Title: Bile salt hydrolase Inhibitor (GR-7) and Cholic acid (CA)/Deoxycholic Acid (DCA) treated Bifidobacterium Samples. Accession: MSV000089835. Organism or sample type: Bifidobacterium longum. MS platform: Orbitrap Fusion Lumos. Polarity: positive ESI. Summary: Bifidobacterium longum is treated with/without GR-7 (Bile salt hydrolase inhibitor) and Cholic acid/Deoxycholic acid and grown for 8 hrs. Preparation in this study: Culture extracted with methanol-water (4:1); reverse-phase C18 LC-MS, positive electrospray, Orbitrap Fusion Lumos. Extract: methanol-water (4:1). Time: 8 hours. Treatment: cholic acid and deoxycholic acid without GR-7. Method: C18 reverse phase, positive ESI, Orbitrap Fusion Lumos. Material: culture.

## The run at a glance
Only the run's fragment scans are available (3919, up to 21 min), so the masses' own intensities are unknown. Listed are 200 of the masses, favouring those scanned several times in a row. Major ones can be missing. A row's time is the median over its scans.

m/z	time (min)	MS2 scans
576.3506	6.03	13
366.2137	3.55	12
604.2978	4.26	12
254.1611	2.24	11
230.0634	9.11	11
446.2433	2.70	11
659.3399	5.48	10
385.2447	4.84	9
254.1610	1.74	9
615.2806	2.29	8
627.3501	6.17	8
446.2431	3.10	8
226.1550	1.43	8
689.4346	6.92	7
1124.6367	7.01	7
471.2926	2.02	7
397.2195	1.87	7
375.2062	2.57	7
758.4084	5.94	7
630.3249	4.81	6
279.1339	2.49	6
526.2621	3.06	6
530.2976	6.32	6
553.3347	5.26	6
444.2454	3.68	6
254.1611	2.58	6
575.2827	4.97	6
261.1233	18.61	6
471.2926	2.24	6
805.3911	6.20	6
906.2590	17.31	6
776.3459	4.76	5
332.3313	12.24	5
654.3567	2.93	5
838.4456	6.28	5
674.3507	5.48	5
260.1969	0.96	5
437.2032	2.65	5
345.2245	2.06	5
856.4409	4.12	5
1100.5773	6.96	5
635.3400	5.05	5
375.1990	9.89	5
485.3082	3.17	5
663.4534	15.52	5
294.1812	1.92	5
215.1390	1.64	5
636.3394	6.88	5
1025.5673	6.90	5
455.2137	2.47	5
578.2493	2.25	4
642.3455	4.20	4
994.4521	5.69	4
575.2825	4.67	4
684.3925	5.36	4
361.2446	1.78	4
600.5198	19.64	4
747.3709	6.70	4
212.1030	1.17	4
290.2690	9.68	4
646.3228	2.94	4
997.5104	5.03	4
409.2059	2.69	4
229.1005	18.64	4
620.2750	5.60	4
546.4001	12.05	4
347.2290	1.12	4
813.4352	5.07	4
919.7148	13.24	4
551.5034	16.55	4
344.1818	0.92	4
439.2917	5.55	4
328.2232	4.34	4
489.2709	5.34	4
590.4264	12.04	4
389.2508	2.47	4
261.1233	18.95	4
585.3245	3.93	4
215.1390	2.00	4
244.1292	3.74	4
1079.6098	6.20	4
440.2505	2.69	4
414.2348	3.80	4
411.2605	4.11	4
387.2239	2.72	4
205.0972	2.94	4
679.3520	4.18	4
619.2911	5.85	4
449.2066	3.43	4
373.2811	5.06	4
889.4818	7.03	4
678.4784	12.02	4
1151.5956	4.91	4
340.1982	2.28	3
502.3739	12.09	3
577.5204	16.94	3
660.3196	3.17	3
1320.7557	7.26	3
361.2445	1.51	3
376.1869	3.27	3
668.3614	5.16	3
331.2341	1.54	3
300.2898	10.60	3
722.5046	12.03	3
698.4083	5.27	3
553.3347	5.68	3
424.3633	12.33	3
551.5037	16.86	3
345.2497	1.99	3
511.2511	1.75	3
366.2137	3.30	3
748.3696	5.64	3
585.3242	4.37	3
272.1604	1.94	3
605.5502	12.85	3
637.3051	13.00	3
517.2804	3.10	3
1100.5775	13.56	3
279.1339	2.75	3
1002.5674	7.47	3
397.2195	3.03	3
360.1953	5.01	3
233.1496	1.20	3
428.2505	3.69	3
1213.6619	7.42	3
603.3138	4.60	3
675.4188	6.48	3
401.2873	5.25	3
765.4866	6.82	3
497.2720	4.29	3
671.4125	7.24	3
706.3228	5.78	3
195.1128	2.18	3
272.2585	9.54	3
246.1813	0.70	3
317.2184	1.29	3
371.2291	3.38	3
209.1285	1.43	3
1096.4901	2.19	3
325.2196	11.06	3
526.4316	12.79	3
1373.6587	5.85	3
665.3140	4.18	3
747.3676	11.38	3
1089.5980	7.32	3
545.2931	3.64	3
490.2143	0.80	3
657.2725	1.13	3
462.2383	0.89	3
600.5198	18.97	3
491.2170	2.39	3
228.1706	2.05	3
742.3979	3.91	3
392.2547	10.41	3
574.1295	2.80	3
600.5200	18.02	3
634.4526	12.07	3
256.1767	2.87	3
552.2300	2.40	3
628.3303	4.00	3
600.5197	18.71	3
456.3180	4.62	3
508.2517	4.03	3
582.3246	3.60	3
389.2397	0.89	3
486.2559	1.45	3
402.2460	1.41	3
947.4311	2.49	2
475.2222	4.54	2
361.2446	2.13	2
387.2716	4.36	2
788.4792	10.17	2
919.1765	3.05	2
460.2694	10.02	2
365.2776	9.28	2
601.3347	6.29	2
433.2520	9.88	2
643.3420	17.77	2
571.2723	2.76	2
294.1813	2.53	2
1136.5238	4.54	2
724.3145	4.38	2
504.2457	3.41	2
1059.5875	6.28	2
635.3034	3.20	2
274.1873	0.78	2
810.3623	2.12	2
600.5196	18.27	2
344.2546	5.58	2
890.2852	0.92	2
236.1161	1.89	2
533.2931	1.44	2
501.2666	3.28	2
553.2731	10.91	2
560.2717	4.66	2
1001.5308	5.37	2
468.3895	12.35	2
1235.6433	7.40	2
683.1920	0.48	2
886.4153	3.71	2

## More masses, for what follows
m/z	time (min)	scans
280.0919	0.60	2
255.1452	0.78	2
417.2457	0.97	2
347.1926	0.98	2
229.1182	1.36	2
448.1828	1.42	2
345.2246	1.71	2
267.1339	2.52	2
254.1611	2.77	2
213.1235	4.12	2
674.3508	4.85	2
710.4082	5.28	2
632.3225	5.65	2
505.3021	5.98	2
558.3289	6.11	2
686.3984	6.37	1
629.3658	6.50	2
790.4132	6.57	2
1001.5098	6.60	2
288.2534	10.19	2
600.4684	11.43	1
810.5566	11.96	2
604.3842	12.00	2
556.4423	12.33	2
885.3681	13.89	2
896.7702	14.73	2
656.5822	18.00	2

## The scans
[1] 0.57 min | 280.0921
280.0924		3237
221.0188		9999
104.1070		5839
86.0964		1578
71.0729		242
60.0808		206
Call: Best structure, with high confidence: Glycero-3-phosphocholine, C[N+](C)(C)CCOP(=O)([O-])OCC(O)CO (C8H20NO6P, [M+Na]+). Likely class: Glycerophospholipids.
Peaks: 280.0924 precursor; 221.0188 C5H11NaO6P+ (*CCOP(=O)([O-])OCC(O)CO); 104.1070 C5H14NO+ choline; 86.0964 C5H12N+ loss of C3H8NaO6P
Possible structures for C8H20NO6P [M+Na]+ (probability): Glycero-3-phosphocholine, C[N+](C)(C)CCOP(=O)([O-])OCC(O)CO (98%); something else (2%)

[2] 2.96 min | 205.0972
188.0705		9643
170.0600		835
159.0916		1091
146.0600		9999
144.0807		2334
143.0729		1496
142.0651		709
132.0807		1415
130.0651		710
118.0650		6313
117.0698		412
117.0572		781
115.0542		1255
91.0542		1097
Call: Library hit: Tryptophan; C11H12N2O2; [M+H]+; NC(Cc1c[nH]c2ccccc12)C(=O)O. Belongs to Indoles and derivatives.
Peaks: 188.0705 C11H10NO2+ loss of NH3; 170.0600 C11H8NO+ loss of H2O + NH3; 159.0916 C10H11N2+ tryptophan immonium; 146.0600 C9H8NO+ loss of C2H5NO; 144.0807 C10H10N+ loss of CH3NO2; 143.0729 C10H9N+•; 142.0651 C10H8N+ loss of CH5NO2; 132.0807 C9H10N+ (*Cc1c[nH]c2ccccc12); 130.0651 C9H8N+ indolylmethyl (quinolinium); 118.0650 C8H8N+ (*c1c[nH]c2ccccc12); 117.0698 C9H9+ loss of C2H4N2O2; 115.0542 C9H7+ loss of C2H6N2O2; 91.0542 C7H7+ loss of C4H6N2O2

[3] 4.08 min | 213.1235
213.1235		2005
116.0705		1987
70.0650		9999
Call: [M+H]+ of C10H16N2O3; probably Pro-Pro, O=C(O)C1CCCN1C(=O)C1CCCN1 or a near isomer. Likely class: Carboxylic acids and derivatives.
Peaks: 213.1235 precursor; 116.0705 C5H10NO2+ loss of C5H7NO; 70.0650 C4H8N+ loss of C6H9NO3

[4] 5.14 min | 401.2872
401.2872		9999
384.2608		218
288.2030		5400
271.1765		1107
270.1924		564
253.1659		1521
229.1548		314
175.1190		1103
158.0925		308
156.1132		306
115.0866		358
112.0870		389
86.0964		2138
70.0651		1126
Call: [M+H]+ of C18H36N6O4; a weak lead is Ile-Arg-Leu, CCC(C)C(N)C(=O)NC(CCCN=C(N)N)C(=O)NC(CC(C)C)C(=O)O or something close to it. Likely class: Polypeptides.
Peaks: 401.2872 precursor; 384.2608 C18H34N5O4+ loss of NH3; 288.2030 C12H26N5O3+ loss of C6H11NO; 271.1765 C12H23N4O3+ loss of C6H14N2O; 270.1924 C12H24N5O2+ loss of C6H13NO2; 253.1659 C12H21N4O2+ loss of C6H16N2O2; 229.1548 C11H21N2O3+ loss of C7H16N4O; 175.1190 C6H15N4O2+; 158.0925 C6H12N3O2+; 156.1132 C7H14N3O+; 115.0866 C5H11N2O+; 112.0870 C5H10N3+; 86.0964 C5H12N+; 70.0651 C4H8N+

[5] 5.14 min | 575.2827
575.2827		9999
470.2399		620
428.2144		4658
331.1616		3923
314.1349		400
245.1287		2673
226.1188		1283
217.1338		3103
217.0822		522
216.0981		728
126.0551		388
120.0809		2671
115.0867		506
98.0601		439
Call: [M+H]+ of C27H38N6O8; probably NC(=O)CCC(NC(=O)C1CCCN1C(=O)C1CCCN1C(=O)C(N)Cc1ccccc1)C(=O)NC(CO)C(=O)O or a near isomer. Likely class: Polypeptides.
Peaks: 575.2827 precursor; 470.2399 C24H32N5O5+ loss of C3H7NO3; 428.2144 C18H30N5O7+ loss of C9H9NO; 331.1616 C13H23N4O6+; 314.1349 C13H20N3O6+; 245.1287 C14H17N2O2+; 226.1188 C10H16N3O3+; 217.1338 C13H17N2O+; 216.0981 C8H14N3O4+; 126.0551 C6H8NO2+; 120.0809 C8H10N+; 115.0867 C5H11N2O+; 98.0601 C5H8NO+

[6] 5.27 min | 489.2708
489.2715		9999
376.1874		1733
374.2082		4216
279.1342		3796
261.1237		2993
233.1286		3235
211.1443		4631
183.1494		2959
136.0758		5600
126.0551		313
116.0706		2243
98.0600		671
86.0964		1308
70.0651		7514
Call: [M+H]+ of C25H36N4O6; a weak lead is CC(C)CC(N)C(=O)N1CCCC1C(=O)NC(Cc1ccc(O)cc1)C(=O)N1CCCC1C(=O)O or something close to it. Likely class: Polypeptides.
Peaks: 489.2715 precursor; 279.1342 C14H19N2O4+; 261.1237 C14H17N2O3+; 233.1286 C13H17N2O2+; 211.1443 C11H19N2O2+; 183.1494 C10H19N2O+; 136.0758 C8H10NO+; 126.0551 C6H8NO2+; 116.0706 C5H10NO2+; 98.0600 C5H8NO+; 86.0964 C5H12N+; 70.0651 C4H8N+

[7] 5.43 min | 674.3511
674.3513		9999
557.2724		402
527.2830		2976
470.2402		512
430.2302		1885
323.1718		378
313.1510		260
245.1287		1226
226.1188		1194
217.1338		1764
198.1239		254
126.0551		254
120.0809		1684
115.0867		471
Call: [M+H]+ of C32H47N7O9; probably CC(C)C(NC(=O)C(CO)NC(=O)C(CCC(N)=O)NC(=O)C1CCCN1C(=O)C1CCCN1C(=O)C(N)Cc1ccccc1)C(=O)O or a near isomer. Likely class: Polypeptides.
Peaks: 674.3513 precursor; 527.2830 C23H39N6O8+ loss of C9H9NO; 470.2402 C24H32N5O5+; 430.2302 C18H32N5O7+; 323.1718 C15H23N4O4+; 313.1510 C13H21N4O5+; 245.1287 C14H17N2O2+; 226.1188 C10H16N3O3+; 217.1338 C13H17N2O+; 198.1239 C9H16N3O2+; 126.0551 C6H8NO2+; 120.0809 C8H10N+; 115.0867 C5H11N2O+

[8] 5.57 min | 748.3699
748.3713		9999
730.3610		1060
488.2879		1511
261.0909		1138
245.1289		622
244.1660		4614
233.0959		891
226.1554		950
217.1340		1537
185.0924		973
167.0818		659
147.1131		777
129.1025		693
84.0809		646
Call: [M+H]+ of C35H53N7O9S; probably CSCCC(NC(=O)C(N)CCC(=O)O)C(=O)N1CCCC1C(=O)NC(Cc1ccccc1)C(=O)N1CCCC1C(=O)NC(CCCCN)C(=O)O or a near isomer.
Peaks: 748.3713 precursor; 488.2879 C21H46NO9S+; 245.1289 C14H17N2O2+; 244.1660 C11H22N3O3+; 226.1554 C11H20N3O2+; 217.1340 C13H17N2O+; 185.0924 C8H13N2O3+; 167.0818 C8H11N2O2+; 147.1131 C6H15N2O2+; 129.1025 C6H13N2O+; 84.0809 C5H10N+

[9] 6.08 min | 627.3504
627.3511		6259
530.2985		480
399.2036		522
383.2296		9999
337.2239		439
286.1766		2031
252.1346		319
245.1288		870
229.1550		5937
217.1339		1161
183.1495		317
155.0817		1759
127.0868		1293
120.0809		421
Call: [M+H]+ of C32H46N6O7; probably Isoleucine, L-prolyl-phenylalanyl-prolylglycyl-prolyl-, CCC(C)C(NC(=O)C1CCCN1C(=O)CNC(=O)C1CCCN1C(=O)C(Cc1ccccc1)NC(=O)C1CCCN1)C(=O)O or a near isomer.
Peaks: 627.3511 precursor; 337.2239 C17H29N4O3+; 286.1766 C13H24N3O4+; 245.1288 C14H17N2O2+; 229.1550 C11H21N2O3+; 217.1339 C13H17N2O+; 155.0817 C7H11N2O2+; 127.0868 C6H11N2O+; 120.0809 C8H10N+

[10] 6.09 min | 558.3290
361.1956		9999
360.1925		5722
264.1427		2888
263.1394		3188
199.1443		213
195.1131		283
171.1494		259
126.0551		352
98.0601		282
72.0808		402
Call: [M+H]+ of C29H43N5O6; probably CC(C)C(N)C(=O)NC(C(=O)N1CCCC1C(=O)N1CCCC1C(=O)NC(Cc1ccccc1)C(=O)O)C(C)C or a near isomer. Likely class: Polypeptides.
Peaks: 361.1956 C14H27N5O6+•; 263.1394 C14H19N2O3+; 72.0808 C4H10N+

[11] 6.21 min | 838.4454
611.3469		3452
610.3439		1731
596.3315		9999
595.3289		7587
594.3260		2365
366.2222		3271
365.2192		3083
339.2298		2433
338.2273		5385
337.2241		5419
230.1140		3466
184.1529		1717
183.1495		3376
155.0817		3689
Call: [M+H]+ of C41H59N9O10; a weak lead is CCC(C)C(NC(=O)C1CCCN1C(=O)CNC(=O)C1CCCN1C(=O)C(Cc1ccccc1)NC(=O)C1CCCN1)C(=O)N1CCCC1C(=O)NC(CC(N)=O)C(=O)O or something close to it.
Peaks: 594.3260 C31H48NO10+; 365.2192 C19H25N8+; 337.2241 C17H29N4O3+; 183.1495 C10H19N2O+; 155.0817 C7H11N2O2+
Possible structures for C41H59N9O10 [M+H]+ (probability): CCC(C)C(NC(=O)C1CCCN1C(=O)CNC(=O)C1CCCN1C(=O)C(Cc1ccccc1)NC(=O)C1CCCN1)C(=O)N1CCCC1C(=O)NC(CC(N)=O)C(=O)O (11%); something else (89%)

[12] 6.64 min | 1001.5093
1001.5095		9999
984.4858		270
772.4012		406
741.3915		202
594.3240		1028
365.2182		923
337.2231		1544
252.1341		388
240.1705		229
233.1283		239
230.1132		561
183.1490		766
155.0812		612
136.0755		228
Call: [M+H]+ of C50H68N10O12; a weak lead is CCC(C)C(NC(=O)C1CCCN1C(=O)CNC(=O)C1CCCN1C(=O)C(Cc1ccccc1)NC(=O)C1CCCN1C(=O)C(N)Cc1ccc(O)cc1)C(=O)N1CCCC1C(=O)NC(CC(N)=O)C(=O)O or something close to it. Likely class: Carboxylic acids and derivatives.
Peaks: 1001.5095 precursor; 741.3915 C36H53N8O9+; 365.2182 C18H29N4O4+; 337.2231 C17H29N4O3+; 252.1341 C12H18N3O3+; 240.1705 C12H22N3O2+; 233.1283 C13H17N2O2+; 230.1132 C9H16N3O4+; 183.1490 C10H19N2O+; 155.0812 C7H11N2O2+; 136.0755 C8H10NO+

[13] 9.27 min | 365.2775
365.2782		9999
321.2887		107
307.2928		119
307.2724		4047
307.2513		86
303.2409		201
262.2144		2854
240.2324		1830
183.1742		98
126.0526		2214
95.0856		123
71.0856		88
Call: [M+Na]+ of C19H38N2O3: Lauramidopropyl betaine, CCCCCCCCCCCC(=O)NCCC[N+](C)(C)CC(=O)[O-], or an isomer much like it.
Peaks: 365.2782 precursor; 307.2724 C17H36N2NaO+ loss of C2H2O2; 303.2409 C17H32N2NaO+ loss of C2H6O2; 262.2144 C15H29NNaO+ loss of C4H9NO2; 240.2324 C15H30NO+ loss of C4H8NNaO2; 126.0526 C4H9NNaO2+

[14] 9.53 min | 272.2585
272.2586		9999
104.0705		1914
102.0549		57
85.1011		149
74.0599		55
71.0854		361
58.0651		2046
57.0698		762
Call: [M+H]+ of C16H33NO2; probably 2-(Dodecyldimethylammonio)acetate, CCCCCCCCCCCC[N+](C)(C)CC(=O)[O-] or a near isomer. Likely class: Carboxylic acids and derivatives.
Peaks: 272.2586 precursor; 104.0705 C4H10NO2+ loss of C12H24; 85.1011 C6H13+ loss of C10H21NO2; 71.0854 C5H11+; 58.0651 C3H8N+; 57.0698 C4H9+

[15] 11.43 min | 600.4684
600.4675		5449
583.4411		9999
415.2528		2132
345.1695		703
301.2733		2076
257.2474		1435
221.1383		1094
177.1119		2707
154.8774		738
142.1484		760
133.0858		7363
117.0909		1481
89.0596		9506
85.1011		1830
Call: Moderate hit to Polidocanol, CCCCCCCCCCCCOCCOCCOCCOCCOCCOCCOCCOCCOCCO; C30H62O10 as [M+NH4]+. The formula is firmer than the structure. The spectrum does not place double bonds or branches.
Peaks: 600.4675 precursor; 583.4411 C30H63O10+ loss of NH3; 301.2733 C18H37O3+; 257.2474 C16H33O2+; 177.1119 C8H17O4+; 133.0858 C6H13O3+; 117.0909 C6H13O2+; 89.0596 C4H9O2+; 85.1011 C6H13+

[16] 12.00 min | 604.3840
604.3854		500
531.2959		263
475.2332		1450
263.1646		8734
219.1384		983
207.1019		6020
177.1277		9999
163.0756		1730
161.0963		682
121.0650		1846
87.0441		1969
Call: [M+NH4]+ of C34H50O8: Cc1cc(CCC(=O)OCCOCCOCCOC(=O)CCc2cc(C)c(O)c(C(C)(C)C)c2)cc(C(C)(C)C)c1O, or an isomer much like it.
Peaks: 604.3854 precursor; 475.2332 C26H35O8+ loss of C8H19N; 263.1646 C16H23O3+; 219.1384 C14H19O2+; 207.1019 C12H15O3+; 177.1277 C12H17O+; 163.0756 C10H11O2+; 161.0963 C11H13O+; 121.0650 C8H9O+; 87.0441 C4H7O2+
Possible structures for C34H50O8 [M+NH4]+ (probability): Cc1cc(CCC(=O)OCCOCCOCCOC(=O)CCc2cc(C)c(O)c(C(C)(C)C)c2)cc(C(C)(C)C)c1O (45%); something else (55%)

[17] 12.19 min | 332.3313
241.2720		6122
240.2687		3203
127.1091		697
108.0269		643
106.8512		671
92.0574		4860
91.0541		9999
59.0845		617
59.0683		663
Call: [M]+ of C23H42N: Benzyl-dimethyl-tetradecylammonium, CCCCCCCCCCCCCC[N+](C)(C)Cc1ccccc1, or an isomer much like it. Likely class: Benzene and substituted derivatives.
Peaks: 240.2687 C16H34N+ loss of C7H8; 91.0541 C7H7+; 59.0845 C4H11+

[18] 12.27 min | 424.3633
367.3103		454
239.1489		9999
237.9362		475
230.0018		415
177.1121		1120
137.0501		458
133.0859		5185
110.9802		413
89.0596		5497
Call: [M+NH4]+ of C22H46O6; probably Laureth-5, CCCCCCCCCCCCOCCOCCOCCOCCOCCO or a near isomer.
Peaks: 239.1489 C10H23O6+ loss of C12H27N
Possible structures for C22H46O6 [M+NH4]+ (probability): Laureth-5, CCCCCCCCCCCCOCCOCCOCCOCCOCCO (48%); CCCCCCCCCCC(C)OCCOCCOCCOCCOCCO (17%); CCCCCCCCCC(CC)OCCOCCOCCOCCOCCO (9%); CCCCCCCC(CCCC)OCCOCCOCCOCCOCCO (4%); something else (22%)

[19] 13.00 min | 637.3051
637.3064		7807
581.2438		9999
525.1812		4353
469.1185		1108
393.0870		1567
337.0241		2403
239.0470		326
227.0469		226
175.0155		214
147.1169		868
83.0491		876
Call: Tentatively CC(C)(C)c1ccc(OP2(=O)OCC3(CO2)COP(=O)(Oc2ccc(C(C)(C)C)cc2C(C)(C)C)OC3)c(C(C)(C)C)c1 (C33H50O8P2, [M+H]+).
Peaks: 637.3064 precursor; 581.2438 C29H43O8P2+ loss of C4H8; 525.1812 C25H35O8P2+ loss of C8H16; 469.1185 C21H27O8P2+ loss of C12H24; 393.0870 C15H23O8P2+; 337.0241 C11H15O8P2+; 147.1169 C11H15+; 83.0491 C5H7O+
Possible structures for C33H50O8P2 [M+H]+ (probability): CC(C)(C)c1ccc(OP2(=O)OCC3(CO2)COP(=O)(Oc2ccc(C(C)(C)C)cc2C(C)(C)C)OC3)c(C(C)(C)C)c1 (65%); something else (35%)

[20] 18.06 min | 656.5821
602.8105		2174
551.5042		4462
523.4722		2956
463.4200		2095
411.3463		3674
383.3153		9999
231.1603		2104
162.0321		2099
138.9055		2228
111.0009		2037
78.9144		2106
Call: [M+NH4]+ of TG 36:0, C39H74O6 (rule-based lipid annotation). Sum composition; the individual chains are not resolved.
Peaks: 551.5042 C35H67O4+ loss of C4H11NO2; 523.4722 C33H63O4+ loss of C6H15NO2; 411.3463 C25H47O4+; 383.3153 C23H43O4+

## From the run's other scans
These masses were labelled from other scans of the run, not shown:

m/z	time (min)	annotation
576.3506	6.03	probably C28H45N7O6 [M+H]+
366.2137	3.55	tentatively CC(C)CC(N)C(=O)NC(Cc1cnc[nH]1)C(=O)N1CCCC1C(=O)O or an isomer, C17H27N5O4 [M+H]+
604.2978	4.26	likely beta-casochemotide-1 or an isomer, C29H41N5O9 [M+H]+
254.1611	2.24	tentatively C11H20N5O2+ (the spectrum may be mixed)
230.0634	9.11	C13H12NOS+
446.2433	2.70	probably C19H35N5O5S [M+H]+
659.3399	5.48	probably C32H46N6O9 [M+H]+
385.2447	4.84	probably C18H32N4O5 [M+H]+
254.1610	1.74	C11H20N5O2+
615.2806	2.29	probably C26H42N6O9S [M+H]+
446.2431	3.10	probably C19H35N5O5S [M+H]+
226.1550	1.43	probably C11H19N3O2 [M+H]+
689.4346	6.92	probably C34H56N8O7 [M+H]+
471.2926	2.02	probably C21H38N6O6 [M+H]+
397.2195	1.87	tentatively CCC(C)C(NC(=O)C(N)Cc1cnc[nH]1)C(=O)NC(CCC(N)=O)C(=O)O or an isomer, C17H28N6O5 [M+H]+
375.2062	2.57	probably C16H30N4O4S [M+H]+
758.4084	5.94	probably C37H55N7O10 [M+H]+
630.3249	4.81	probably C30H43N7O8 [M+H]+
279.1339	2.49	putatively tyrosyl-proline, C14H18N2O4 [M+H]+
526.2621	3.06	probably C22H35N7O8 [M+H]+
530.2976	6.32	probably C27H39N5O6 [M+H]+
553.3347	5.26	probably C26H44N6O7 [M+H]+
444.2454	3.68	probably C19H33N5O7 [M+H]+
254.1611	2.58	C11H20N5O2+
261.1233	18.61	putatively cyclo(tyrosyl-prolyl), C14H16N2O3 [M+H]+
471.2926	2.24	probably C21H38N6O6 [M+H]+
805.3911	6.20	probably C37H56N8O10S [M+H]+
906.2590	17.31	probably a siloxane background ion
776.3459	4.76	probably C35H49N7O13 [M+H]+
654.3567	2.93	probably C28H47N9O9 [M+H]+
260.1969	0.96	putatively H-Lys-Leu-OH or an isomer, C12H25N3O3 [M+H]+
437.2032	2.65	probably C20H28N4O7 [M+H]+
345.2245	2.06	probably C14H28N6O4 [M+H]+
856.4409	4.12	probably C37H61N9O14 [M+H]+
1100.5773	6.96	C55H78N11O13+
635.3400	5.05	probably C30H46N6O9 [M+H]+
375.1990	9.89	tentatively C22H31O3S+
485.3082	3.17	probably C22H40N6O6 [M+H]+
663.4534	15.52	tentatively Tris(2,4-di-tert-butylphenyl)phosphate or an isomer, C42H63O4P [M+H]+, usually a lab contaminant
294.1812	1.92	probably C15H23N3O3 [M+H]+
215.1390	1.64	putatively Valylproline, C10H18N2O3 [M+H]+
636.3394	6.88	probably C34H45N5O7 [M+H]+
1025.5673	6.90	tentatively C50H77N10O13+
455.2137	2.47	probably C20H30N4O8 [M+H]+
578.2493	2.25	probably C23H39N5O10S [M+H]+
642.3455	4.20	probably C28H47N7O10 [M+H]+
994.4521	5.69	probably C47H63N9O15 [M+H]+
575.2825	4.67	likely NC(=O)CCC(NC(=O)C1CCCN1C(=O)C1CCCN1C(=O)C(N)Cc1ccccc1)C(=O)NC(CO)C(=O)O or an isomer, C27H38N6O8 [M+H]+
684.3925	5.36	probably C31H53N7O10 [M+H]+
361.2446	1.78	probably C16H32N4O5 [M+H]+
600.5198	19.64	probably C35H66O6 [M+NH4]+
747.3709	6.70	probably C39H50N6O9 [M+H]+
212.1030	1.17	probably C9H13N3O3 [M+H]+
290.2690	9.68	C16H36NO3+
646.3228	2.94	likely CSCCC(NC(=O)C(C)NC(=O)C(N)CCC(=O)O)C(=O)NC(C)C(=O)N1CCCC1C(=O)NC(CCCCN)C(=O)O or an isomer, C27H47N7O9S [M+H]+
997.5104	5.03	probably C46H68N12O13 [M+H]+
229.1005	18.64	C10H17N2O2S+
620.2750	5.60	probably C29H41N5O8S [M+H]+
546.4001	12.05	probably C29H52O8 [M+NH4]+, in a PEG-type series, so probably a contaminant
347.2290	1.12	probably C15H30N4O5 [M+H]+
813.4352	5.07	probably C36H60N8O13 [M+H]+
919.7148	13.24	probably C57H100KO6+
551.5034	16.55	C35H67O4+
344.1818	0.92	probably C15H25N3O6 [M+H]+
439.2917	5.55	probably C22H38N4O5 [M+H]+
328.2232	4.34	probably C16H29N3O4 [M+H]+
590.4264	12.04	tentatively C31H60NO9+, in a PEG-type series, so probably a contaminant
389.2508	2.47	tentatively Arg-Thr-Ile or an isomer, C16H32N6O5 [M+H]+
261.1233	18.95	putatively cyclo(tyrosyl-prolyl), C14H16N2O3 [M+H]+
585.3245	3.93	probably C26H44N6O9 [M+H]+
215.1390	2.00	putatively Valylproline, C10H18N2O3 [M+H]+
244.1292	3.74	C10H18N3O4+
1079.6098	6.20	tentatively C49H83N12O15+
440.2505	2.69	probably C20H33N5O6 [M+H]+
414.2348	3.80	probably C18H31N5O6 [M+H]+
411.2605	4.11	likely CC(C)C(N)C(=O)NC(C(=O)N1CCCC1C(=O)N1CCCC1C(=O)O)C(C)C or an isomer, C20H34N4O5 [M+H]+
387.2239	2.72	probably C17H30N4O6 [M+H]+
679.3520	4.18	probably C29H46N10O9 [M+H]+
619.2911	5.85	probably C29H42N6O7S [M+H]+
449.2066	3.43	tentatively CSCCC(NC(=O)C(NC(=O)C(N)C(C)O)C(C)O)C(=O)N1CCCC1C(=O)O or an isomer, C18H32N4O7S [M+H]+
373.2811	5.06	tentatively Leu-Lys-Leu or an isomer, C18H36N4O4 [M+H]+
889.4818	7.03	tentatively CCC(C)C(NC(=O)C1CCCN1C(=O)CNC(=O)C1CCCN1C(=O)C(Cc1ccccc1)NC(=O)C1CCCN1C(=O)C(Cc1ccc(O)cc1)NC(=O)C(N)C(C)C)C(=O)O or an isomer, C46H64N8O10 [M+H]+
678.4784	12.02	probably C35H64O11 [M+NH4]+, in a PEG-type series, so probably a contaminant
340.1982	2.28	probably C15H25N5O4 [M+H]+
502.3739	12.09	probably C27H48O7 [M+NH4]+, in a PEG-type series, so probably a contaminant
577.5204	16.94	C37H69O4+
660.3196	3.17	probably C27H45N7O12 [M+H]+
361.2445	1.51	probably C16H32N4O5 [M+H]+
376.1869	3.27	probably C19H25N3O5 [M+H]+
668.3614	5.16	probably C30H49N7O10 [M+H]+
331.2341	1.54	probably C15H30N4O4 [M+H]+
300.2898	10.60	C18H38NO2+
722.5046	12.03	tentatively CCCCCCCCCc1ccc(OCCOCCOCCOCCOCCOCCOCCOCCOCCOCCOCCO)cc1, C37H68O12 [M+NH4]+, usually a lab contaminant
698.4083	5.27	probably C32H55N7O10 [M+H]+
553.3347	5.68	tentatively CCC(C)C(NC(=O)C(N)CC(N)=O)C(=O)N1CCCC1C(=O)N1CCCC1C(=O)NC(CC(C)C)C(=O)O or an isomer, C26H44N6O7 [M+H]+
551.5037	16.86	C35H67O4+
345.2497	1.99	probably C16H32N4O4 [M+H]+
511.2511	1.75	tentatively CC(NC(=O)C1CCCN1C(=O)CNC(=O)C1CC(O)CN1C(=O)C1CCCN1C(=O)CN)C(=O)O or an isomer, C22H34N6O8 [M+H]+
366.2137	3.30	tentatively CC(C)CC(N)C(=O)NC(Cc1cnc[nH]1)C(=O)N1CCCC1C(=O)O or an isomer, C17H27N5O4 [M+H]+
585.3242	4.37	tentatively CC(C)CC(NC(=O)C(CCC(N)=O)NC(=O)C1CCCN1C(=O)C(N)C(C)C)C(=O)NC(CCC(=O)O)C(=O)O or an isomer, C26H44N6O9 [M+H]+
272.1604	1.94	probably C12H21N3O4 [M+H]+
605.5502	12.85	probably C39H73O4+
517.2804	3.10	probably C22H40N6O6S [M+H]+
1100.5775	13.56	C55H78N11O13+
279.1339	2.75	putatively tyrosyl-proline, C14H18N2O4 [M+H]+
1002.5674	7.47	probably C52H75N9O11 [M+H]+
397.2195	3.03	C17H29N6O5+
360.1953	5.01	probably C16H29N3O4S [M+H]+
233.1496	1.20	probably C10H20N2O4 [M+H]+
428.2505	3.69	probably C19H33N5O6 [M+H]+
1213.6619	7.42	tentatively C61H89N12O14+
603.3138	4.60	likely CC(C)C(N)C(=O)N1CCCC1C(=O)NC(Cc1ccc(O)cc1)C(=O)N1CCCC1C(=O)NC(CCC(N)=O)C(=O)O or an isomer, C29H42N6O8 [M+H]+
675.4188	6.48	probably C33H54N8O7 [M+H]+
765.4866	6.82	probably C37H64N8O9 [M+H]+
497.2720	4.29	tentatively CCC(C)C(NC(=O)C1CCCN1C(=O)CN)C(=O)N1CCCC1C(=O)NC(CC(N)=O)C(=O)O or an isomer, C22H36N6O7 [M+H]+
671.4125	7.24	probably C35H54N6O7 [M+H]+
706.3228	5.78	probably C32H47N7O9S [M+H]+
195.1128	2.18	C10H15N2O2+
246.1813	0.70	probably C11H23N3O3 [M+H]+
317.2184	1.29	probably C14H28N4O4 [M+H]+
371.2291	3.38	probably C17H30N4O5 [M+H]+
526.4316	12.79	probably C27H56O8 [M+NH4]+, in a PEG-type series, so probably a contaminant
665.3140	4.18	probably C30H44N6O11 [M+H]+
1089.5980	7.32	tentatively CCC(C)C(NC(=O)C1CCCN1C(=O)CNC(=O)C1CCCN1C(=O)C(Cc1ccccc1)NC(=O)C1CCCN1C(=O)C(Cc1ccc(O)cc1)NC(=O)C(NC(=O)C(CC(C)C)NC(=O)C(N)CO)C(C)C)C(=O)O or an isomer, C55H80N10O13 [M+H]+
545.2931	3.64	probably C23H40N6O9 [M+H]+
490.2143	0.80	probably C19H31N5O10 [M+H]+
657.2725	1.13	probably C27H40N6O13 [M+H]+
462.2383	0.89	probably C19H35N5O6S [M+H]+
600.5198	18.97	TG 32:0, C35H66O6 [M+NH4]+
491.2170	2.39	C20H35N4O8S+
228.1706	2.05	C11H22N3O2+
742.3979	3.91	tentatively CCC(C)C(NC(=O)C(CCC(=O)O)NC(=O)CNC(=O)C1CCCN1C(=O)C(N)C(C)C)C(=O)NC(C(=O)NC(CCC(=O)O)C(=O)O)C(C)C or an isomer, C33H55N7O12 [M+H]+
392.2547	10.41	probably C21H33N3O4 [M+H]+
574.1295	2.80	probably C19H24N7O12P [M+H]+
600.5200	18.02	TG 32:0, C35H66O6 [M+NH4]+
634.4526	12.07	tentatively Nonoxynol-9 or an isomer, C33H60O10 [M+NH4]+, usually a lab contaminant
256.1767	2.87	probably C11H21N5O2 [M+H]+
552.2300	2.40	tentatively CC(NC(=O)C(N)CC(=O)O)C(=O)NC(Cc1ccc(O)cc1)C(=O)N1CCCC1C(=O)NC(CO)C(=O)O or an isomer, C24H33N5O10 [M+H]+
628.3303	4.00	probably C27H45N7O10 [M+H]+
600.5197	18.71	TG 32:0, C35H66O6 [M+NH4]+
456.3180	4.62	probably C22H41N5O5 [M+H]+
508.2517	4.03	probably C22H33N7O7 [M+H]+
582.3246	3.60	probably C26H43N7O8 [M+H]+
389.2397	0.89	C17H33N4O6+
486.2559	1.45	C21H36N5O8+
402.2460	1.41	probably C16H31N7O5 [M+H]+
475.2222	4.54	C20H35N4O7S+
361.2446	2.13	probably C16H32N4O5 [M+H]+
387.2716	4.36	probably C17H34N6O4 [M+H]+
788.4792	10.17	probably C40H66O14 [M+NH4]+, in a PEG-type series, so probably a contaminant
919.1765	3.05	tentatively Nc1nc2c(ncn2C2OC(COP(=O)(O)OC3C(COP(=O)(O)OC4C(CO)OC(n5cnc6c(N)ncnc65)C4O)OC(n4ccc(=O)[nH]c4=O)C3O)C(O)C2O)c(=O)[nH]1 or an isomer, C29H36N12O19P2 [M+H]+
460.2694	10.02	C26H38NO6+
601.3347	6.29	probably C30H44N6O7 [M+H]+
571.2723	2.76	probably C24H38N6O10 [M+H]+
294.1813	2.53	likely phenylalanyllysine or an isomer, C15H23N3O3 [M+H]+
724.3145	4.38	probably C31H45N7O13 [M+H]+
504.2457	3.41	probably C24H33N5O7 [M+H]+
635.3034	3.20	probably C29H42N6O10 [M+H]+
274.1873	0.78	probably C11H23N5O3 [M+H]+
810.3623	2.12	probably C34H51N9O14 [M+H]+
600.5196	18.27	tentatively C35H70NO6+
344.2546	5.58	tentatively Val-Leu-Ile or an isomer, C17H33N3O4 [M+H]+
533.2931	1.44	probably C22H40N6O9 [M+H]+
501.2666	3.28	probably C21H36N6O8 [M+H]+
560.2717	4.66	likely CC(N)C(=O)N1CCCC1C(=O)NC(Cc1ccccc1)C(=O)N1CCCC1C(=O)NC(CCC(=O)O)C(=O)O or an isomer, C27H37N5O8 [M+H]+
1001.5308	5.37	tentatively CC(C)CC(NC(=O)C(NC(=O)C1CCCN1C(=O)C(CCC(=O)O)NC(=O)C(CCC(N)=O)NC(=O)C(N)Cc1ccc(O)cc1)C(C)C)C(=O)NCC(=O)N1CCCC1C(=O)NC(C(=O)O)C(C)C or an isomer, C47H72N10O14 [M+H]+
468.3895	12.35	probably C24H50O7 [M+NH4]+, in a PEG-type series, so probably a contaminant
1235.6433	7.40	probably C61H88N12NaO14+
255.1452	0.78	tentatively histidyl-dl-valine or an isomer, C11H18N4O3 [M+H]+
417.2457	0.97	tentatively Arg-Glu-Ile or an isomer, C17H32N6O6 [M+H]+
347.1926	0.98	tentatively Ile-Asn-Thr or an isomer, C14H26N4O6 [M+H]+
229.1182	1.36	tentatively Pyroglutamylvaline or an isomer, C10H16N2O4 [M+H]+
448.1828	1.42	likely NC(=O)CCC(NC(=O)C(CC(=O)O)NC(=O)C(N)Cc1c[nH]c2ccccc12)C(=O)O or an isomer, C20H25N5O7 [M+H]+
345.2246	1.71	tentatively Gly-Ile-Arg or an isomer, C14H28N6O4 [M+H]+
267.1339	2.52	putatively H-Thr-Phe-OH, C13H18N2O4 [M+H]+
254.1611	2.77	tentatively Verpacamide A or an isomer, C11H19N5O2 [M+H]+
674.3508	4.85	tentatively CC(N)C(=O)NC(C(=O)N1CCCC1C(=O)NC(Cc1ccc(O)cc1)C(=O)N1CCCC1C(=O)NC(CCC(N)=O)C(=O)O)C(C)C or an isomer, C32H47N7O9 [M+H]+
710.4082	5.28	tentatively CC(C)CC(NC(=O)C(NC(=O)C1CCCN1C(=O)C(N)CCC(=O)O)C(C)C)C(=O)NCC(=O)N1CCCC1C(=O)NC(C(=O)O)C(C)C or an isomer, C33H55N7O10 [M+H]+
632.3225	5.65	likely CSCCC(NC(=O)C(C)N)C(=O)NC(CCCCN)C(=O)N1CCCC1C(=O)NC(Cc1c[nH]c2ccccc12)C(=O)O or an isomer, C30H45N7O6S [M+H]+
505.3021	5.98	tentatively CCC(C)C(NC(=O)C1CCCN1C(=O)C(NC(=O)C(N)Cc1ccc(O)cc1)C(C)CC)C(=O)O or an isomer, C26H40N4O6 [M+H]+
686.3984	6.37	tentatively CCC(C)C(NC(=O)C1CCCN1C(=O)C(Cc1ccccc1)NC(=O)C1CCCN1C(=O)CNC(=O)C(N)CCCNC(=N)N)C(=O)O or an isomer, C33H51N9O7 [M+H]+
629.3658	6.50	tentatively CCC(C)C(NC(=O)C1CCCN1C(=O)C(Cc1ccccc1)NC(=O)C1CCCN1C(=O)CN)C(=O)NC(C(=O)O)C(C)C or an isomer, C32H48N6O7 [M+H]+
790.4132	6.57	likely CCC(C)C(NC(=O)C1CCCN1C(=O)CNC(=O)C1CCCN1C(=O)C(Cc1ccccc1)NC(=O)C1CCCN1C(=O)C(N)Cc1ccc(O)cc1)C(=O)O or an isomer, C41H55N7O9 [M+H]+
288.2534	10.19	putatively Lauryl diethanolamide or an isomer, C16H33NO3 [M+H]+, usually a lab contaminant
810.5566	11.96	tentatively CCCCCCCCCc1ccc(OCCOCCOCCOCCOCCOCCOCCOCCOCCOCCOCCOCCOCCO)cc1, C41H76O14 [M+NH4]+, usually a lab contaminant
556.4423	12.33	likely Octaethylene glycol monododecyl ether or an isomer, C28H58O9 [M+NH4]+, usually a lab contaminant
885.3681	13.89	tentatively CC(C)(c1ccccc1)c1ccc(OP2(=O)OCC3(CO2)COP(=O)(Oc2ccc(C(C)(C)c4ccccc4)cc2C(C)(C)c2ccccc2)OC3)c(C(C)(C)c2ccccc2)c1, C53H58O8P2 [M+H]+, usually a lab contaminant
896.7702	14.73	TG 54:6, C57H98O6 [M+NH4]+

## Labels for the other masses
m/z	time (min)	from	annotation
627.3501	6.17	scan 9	likely Isoleucine, L-prolyl-phenylalanyl-prolylglycyl-prolyl- or an isomer, C32H46N6O7 [M+H]+
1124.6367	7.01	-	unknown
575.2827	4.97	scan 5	likely NC(=O)CCC(NC(=O)C1CCCN1C(=O)C1CCCN1C(=O)C(N)Cc1ccccc1)C(=O)NC(CO)C(=O)O or an isomer, C27H38N6O8 [M+H]+
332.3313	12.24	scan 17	Benzyl-dimethyl-tetradecylammonium or an isomer, C23H42N [M]+, usually a lab contaminant
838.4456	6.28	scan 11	tentatively CCC(C)C(NC(=O)C1CCCN1C(=O)CNC(=O)C1CCCN1C(=O)C(Cc1ccccc1)NC(=O)C1CCCN1)C(=O)N1CCCC1C(=O)NC(CC(N)=O)C(=O)O or an isomer, C41H59N9O10 [M+H]+
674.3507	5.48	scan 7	likely CC(C)C(NC(=O)C(CO)NC(=O)C(CCC(N)=O)NC(=O)C1CCCN1C(=O)C1CCCN1C(=O)C(N)Cc1ccccc1)C(=O)O or an isomer, C32H47N7O9 [M+H]+
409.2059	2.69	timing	probably [M+Na]+ of the molecule that gives 387.2239 (C17H30N4O6)
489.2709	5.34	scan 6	tentatively CC(C)CC(N)C(=O)N1CCCC1C(=O)NC(Cc1ccc(O)cc1)C(=O)N1CCCC1C(=O)O or an isomer, C25H36N4O6 [M+H]+
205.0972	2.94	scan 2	putatively Tryptophan, C11H12N2O2 [M+H]+
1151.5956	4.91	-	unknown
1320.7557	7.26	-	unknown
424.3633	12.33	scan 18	likely Laureth-5 or an isomer, C22H46O6 [M+NH4]+, usually a lab contaminant
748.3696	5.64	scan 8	likely CSCCC(NC(=O)C(N)CCC(=O)O)C(=O)N1CCCC1C(=O)NC(Cc1ccccc1)C(=O)N1CCCC1C(=O)NC(CCCCN)C(=O)O or an isomer, C35H53N7O9S [M+H]+
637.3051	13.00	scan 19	tentatively CC(C)(C)c1ccc(OP2(=O)OCC3(CO2)COP(=O)(Oc2ccc(C(C)(C)C)cc2C(C)(C)C)OC3)c(C(C)(C)C)c1, C33H50O8P2 [M+H]+, usually a lab contaminant
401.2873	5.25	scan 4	tentatively Ile-Arg-Leu or an isomer, C18H36N6O4 [M+H]+
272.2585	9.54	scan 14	likely 2-(Dodecyldimethylammonio)acetate or an isomer, C16H33NO2 [M+H]+, usually a lab contaminant
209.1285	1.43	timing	probably [M+H-NH3]+ of the molecule that gives 226.1550 (C11H19N3O2)
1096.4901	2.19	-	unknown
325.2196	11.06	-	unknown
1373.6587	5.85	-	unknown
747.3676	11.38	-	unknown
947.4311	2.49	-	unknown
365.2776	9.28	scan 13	Lauramidopropyl betaine or an isomer, C19H38N2O3 [M+Na]+, usually a lab contaminant
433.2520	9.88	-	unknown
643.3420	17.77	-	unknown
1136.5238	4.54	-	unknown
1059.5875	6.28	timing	probably [2M+H]+ of the molecule that gives 530.2976 (C27H39N5O6)
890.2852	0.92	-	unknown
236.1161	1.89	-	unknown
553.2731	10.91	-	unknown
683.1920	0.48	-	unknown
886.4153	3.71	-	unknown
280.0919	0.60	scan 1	Glycero-3-phosphocholine, C8H20NO6P [M+Na]+
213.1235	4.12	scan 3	likely Pro-Pro or an isomer, C10H16N2O3 [M+H]+
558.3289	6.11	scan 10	likely CC(C)C(N)C(=O)NC(C(=O)N1CCCC1C(=O)N1CCCC1C(=O)NC(Cc1ccccc1)C(=O)O)C(C)C or an isomer, C29H43N5O6 [M+H]+
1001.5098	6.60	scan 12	tentatively CCC(C)C(NC(=O)C1CCCN1C(=O)CNC(=O)C1CCCN1C(=O)C(Cc1ccccc1)NC(=O)C1CCCN1C(=O)C(N)Cc1ccc(O)cc1)C(=O)N1CCCC1C(=O)NC(CC(N)=O)C(=O)O or an isomer, C50H68N10O12 [M+H]+
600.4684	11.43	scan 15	tentatively Polidocanol or an isomer, C30H62O10 [M+NH4]+, usually a lab contaminant
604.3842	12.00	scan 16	Cc1cc(CCC(=O)OCCOCCOCCOC(=O)CCc2cc(C)c(O)c(C(C)(C)C)c2)cc(C(C)(C)C)c1O or an isomer, C34H50O8 [M+NH4]+, usually a lab contaminant
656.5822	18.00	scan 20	TG 36:0, C39H74O6 [M+NH4]+

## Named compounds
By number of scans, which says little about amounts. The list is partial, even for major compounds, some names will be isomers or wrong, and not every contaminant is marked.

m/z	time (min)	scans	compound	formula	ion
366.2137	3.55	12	tentatively CC(C)CC(N)C(=O)NC(Cc1cnc[nH]1)C(=O)N1CCCC1C(=O)O or an isomer	C17H27N5O4	[M+H]+
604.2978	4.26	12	likely beta-casochemotide-1 or an isomer	C29H41N5O9	[M+H]+
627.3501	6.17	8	likely Isoleucine, L-prolyl-phenylalanyl-prolylglycyl-prolyl- or an isomer	C32H46N6O7	[M+H]+
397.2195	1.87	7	tentatively CCC(C)C(NC(=O)C(N)Cc1cnc[nH]1)C(=O)NC(CCC(N)=O)C(=O)O or an isomer	C17H28N6O5	[M+H]+
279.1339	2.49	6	putatively tyrosyl-proline	C14H18N2O4	[M+H]+
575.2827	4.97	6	likely NC(=O)CCC(NC(=O)C1CCCN1C(=O)C1CCCN1C(=O)C(N)Cc1ccccc1)C(=O)NC(CO)C(=O)O or an isomer	C27H38N6O8	[M+H]+
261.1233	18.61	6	putatively cyclo(tyrosyl-prolyl)	C14H16N2O3	[M+H]+
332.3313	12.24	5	Benzyl-dimethyl-tetradecylammonium or an isomer, usually a lab contaminant	C23H42N	[M]+
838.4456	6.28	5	tentatively CCC(C)C(NC(=O)C1CCCN1C(=O)CNC(=O)C1CCCN1C(=O)C(Cc1ccccc1)NC(=O)C1CCCN1)C(=O)N1CCCC1C(=O)NC(CC(N)=O)C(=O)O or an isomer	C41H59N9O10	[M+H]+
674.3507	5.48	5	likely CC(C)C(NC(=O)C(CO)NC(=O)C(CCC(N)=O)NC(=O)C1CCCN1C(=O)C1CCCN1C(=O)C(N)Cc1ccccc1)C(=O)O or an isomer	C32H47N7O9	[M+H]+
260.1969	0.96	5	putatively H-Lys-Leu-OH or an isomer	C12H25N3O3	[M+H]+
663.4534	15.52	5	tentatively Tris(2,4-di-tert-butylphenyl)phosphate or an isomer, usually a lab contaminant	C42H63O4P	[M+H]+
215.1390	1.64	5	putatively Valylproline	C10H18N2O3	[M+H]+
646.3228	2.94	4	likely CSCCC(NC(=O)C(C)NC(=O)C(N)CCC(=O)O)C(=O)NC(C)C(=O)N1CCCC1C(=O)NC(CCCCN)C(=O)O or an isomer	C27H47N7O9S	[M+H]+
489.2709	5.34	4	tentatively CC(C)CC(N)C(=O)N1CCCC1C(=O)NC(Cc1ccc(O)cc1)C(=O)N1CCCC1C(=O)O or an isomer	C25H36N4O6	[M+H]+
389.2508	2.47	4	tentatively Arg-Thr-Ile or an isomer	C16H32N6O5	[M+H]+
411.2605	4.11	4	likely CC(C)C(N)C(=O)NC(C(=O)N1CCCC1C(=O)N1CCCC1C(=O)O)C(C)C or an isomer	C20H34N4O5	[M+H]+
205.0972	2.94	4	putatively Tryptophan	C11H12N2O2	[M+H]+
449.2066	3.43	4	tentatively CSCCC(NC(=O)C(NC(=O)C(N)C(C)O)C(C)O)C(=O)N1CCCC1C(=O)O or an isomer	C18H32N4O7S	[M+H]+
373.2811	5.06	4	tentatively Leu-Lys-Leu or an isomer	C18H36N4O4	[M+H]+
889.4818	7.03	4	tentatively CCC(C)C(NC(=O)C1CCCN1C(=O)CNC(=O)C1CCCN1C(=O)C(Cc1ccccc1)NC(=O)C1CCCN1C(=O)C(Cc1ccc(O)cc1)NC(=O)C(N)C(C)C)C(=O)O or an isomer	C46H64N8O10	[M+H]+
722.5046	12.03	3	tentatively CCCCCCCCCc1ccc(OCCOCCOCCOCCOCCOCCOCCOCCOCCOCCOCCO)cc1, usually a lab contaminant	C37H68O12	[M+NH4]+
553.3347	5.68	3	tentatively CCC(C)C(NC(=O)C(N)CC(N)=O)C(=O)N1CCCC1C(=O)N1CCCC1C(=O)NC(CC(C)C)C(=O)O or an isomer	C26H44N6O7	[M+H]+
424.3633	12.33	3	likely Laureth-5 or an isomer, usually a lab contaminant	C22H46O6	[M+NH4]+
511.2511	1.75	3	tentatively CC(NC(=O)C1CCCN1C(=O)CNC(=O)C1CC(O)CN1C(=O)C1CCCN1C(=O)CN)C(=O)O or an isomer	C22H34N6O8	[M+H]+
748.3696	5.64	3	likely CSCCC(NC(=O)C(N)CCC(=O)O)C(=O)N1CCCC1C(=O)NC(Cc1ccccc1)C(=O)N1CCCC1C(=O)NC(CCCCN)C(=O)O or an isomer	C35H53N7O9S	[M+H]+
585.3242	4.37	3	tentatively CC(C)CC(NC(=O)C(CCC(N)=O)NC(=O)C1CCCN1C(=O)C(N)C(C)C)C(=O)NC(CCC(=O)O)C(=O)O or an isomer	C26H44N6O9	[M+H]+
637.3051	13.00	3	tentatively CC(C)(C)c1ccc(OP2(=O)OCC3(CO2)COP(=O)(Oc2ccc(C(C)(C)C)cc2C(C)(C)C)OC3)c(C(C)(C)C)c1, usually a lab contaminant	C33H50O8P2	[M+H]+
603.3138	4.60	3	likely CC(C)C(N)C(=O)N1CCCC1C(=O)NC(Cc1ccc(O)cc1)C(=O)N1CCCC1C(=O)NC(CCC(N)=O)C(=O)O or an isomer	C29H42N6O8	[M+H]+
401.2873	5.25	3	tentatively Ile-Arg-Leu or an isomer	C18H36N6O4	[M+H]+
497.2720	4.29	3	tentatively CCC(C)C(NC(=O)C1CCCN1C(=O)CN)C(=O)N1CCCC1C(=O)NC(CC(N)=O)C(=O)O or an isomer	C22H36N6O7	[M+H]+
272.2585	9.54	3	likely 2-(Dodecyldimethylammonio)acetate or an isomer, usually a lab contaminant	C16H33NO2	[M+H]+
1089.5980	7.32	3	tentatively CCC(C)C(NC(=O)C1CCCN1C(=O)CNC(=O)C1CCCN1C(=O)C(Cc1ccccc1)NC(=O)C1CCCN1C(=O)C(Cc1ccc(O)cc1)NC(=O)C(NC(=O)C(CC(C)C)NC(=O)C(N)CO)C(C)C)C(=O)O or an isomer	C55H80N10O13	[M+H]+
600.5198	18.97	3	TG 32:0	C35H66O6	[M+NH4]+
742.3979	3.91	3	tentatively CCC(C)C(NC(=O)C(CCC(=O)O)NC(=O)CNC(=O)C1CCCN1C(=O)C(N)C(C)C)C(=O)NC(C(=O)NC(CCC(=O)O)C(=O)O)C(C)C or an isomer	C33H55N7O12	[M+H]+
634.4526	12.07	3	tentatively Nonoxynol-9 or an isomer, usually a lab contaminant	C33H60O10	[M+NH4]+
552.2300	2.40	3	tentatively CC(NC(=O)C(N)CC(=O)O)C(=O)NC(Cc1ccc(O)cc1)C(=O)N1CCCC1C(=O)NC(CO)C(=O)O or an isomer	C24H33N5O10	[M+H]+
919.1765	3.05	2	tentatively Nc1nc2c(ncn2C2OC(COP(=O)(O)OC3C(COP(=O)(O)OC4C(CO)OC(n5cnc6c(N)ncnc65)C4O)OC(n4ccc(=O)[nH]c4=O)C3O)C(O)C2O)c(=O)[nH]1 or an isomer	C29H36N12O19P2	[M+H]+
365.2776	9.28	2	Lauramidopropyl betaine or an isomer, usually a lab contaminant	C19H38N2O3	[M+Na]+
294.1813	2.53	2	likely phenylalanyllysine or an isomer	C15H23N3O3	[M+H]+
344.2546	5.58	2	tentatively Val-Leu-Ile or an isomer	C17H33N3O4	[M+H]+
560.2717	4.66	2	likely CC(N)C(=O)N1CCCC1C(=O)NC(Cc1ccccc1)C(=O)N1CCCC1C(=O)NC(CCC(=O)O)C(=O)O or an isomer	C27H37N5O8	[M+H]+
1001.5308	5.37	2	tentatively CC(C)CC(NC(=O)C(NC(=O)C1CCCN1C(=O)C(CCC(=O)O)NC(=O)C(CCC(N)=O)NC(=O)C(N)Cc1ccc(O)cc1)C(C)C)C(=O)NCC(=O)N1CCCC1C(=O)NC(C(=O)O)C(C)C or an isomer	C47H72N10O14	[M+H]+
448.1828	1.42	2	likely NC(=O)CCC(NC(=O)C(CC(=O)O)NC(=O)C(N)Cc1c[nH]c2ccccc12)C(=O)O or an isomer	C20H25N5O7	[M+H]+
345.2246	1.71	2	tentatively Gly-Ile-Arg or an isomer	C14H28N6O4	[M+H]+
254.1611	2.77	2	tentatively Verpacamide A or an isomer	C11H19N5O2	[M+H]+
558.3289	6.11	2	likely CC(C)C(N)C(=O)NC(C(=O)N1CCCC1C(=O)N1CCCC1C(=O)NC(Cc1ccccc1)C(=O)O)C(C)C or an isomer	C29H43N5O6	[M+H]+
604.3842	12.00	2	Cc1cc(CCC(=O)OCCOCCOCCOC(=O)CCc2cc(C)c(O)c(C(C)(C)C)c2)cc(C(C)(C)C)c1O or an isomer, usually a lab contaminant	C34H50O8	[M+NH4]+
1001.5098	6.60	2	tentatively CCC(C)C(NC(=O)C1CCCN1C(=O)CNC(=O)C1CCCN1C(=O)C(Cc1ccccc1)NC(=O)C1CCCN1C(=O)C(N)Cc1ccc(O)cc1)C(=O)N1CCCC1C(=O)NC(CC(N)=O)C(=O)O or an isomer	C50H68N10O12	[M+H]+
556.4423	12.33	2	likely Octaethylene glycol monododecyl ether or an isomer, usually a lab contaminant	C28H58O9	[M+NH4]+
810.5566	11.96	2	tentatively CCCCCCCCCc1ccc(OCCOCCOCCOCCOCCOCCOCCOCCOCCOCCOCCOCCOCCO)cc1, usually a lab contaminant	C41H76O14	[M+NH4]+
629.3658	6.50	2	tentatively CCC(C)C(NC(=O)C1CCCN1C(=O)C(Cc1ccccc1)NC(=O)C1CCCN1C(=O)CN)C(=O)NC(C(=O)O)C(C)C or an isomer	C32H48N6O7	[M+H]+
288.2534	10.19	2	putatively Lauryl diethanolamide or an isomer, usually a lab contaminant	C16H33NO3	[M+H]+
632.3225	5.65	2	likely CSCCC(NC(=O)C(C)N)C(=O)NC(CCCCN)C(=O)N1CCCC1C(=O)NC(Cc1c[nH]c2ccccc12)C(=O)O or an isomer	C30H45N7O6S	[M+H]+
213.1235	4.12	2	likely Pro-Pro or an isomer	C10H16N2O3	[M+H]+
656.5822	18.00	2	TG 36:0	C39H74O6	[M+NH4]+
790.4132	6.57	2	likely CCC(C)C(NC(=O)C1CCCN1C(=O)CNC(=O)C1CCCN1C(=O)C(Cc1ccccc1)NC(=O)C1CCCN1C(=O)C(N)Cc1ccc(O)cc1)C(=O)O or an isomer	C41H55N7O9	[M+H]+
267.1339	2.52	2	putatively H-Thr-Phe-OH	C13H18N2O4	[M+H]+
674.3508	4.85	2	tentatively CC(N)C(=O)NC(C(=O)N1CCCC1C(=O)NC(Cc1ccc(O)cc1)C(=O)N1CCCC1C(=O)NC(CCC(N)=O)C(=O)O)C(C)C or an isomer	C32H47N7O9	[M+H]+
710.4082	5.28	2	tentatively CC(C)CC(NC(=O)C(NC(=O)C1CCCN1C(=O)C(N)CCC(=O)O)C(C)C)C(=O)NCC(=O)N1CCCC1C(=O)NC(C(=O)O)C(C)C or an isomer	C33H55N7O10	[M+H]+
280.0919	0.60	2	Glycero-3-phosphocholine	C8H20NO6P	[M+Na]+
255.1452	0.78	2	tentatively histidyl-dl-valine or an isomer	C11H18N4O3	[M+H]+
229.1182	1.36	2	tentatively Pyroglutamylvaline or an isomer	C10H16N2O4	[M+H]+
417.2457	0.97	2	tentatively Arg-Glu-Ile or an isomer	C17H32N6O6	[M+H]+
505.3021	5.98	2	tentatively CCC(C)C(NC(=O)C1CCCN1C(=O)C(NC(=O)C(N)Cc1ccc(O)cc1)C(C)CC)C(=O)O or an isomer	C26H40N4O6	[M+H]+
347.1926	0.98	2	tentatively Ile-Asn-Thr or an isomer	C14H26N4O6	[M+H]+
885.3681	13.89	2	tentatively CC(C)(c1ccccc1)c1ccc(OP2(=O)OCC3(CO2)COP(=O)(Oc2ccc(C(C)(C)c4ccccc4)cc2C(C)(C)c2ccccc2)OC3)c(C(C)(C)c2ccccc2)c1, usually a lab contaminant	C53H58O8P2	[M+H]+
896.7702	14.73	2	TG 54:6	C57H98O6	[M+NH4]+
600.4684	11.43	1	tentatively Polidocanol or an isomer, usually a lab contaminant	C30H62O10	[M+NH4]+
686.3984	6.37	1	tentatively CCC(C)C(NC(=O)C1CCCN1C(=O)C(Cc1ccccc1)NC(=O)C1CCCN1C(=O)CNC(=O)C(N)CCCNC(=N)N)C(=O)O or an isomer	C33H51N9O7	[M+H]+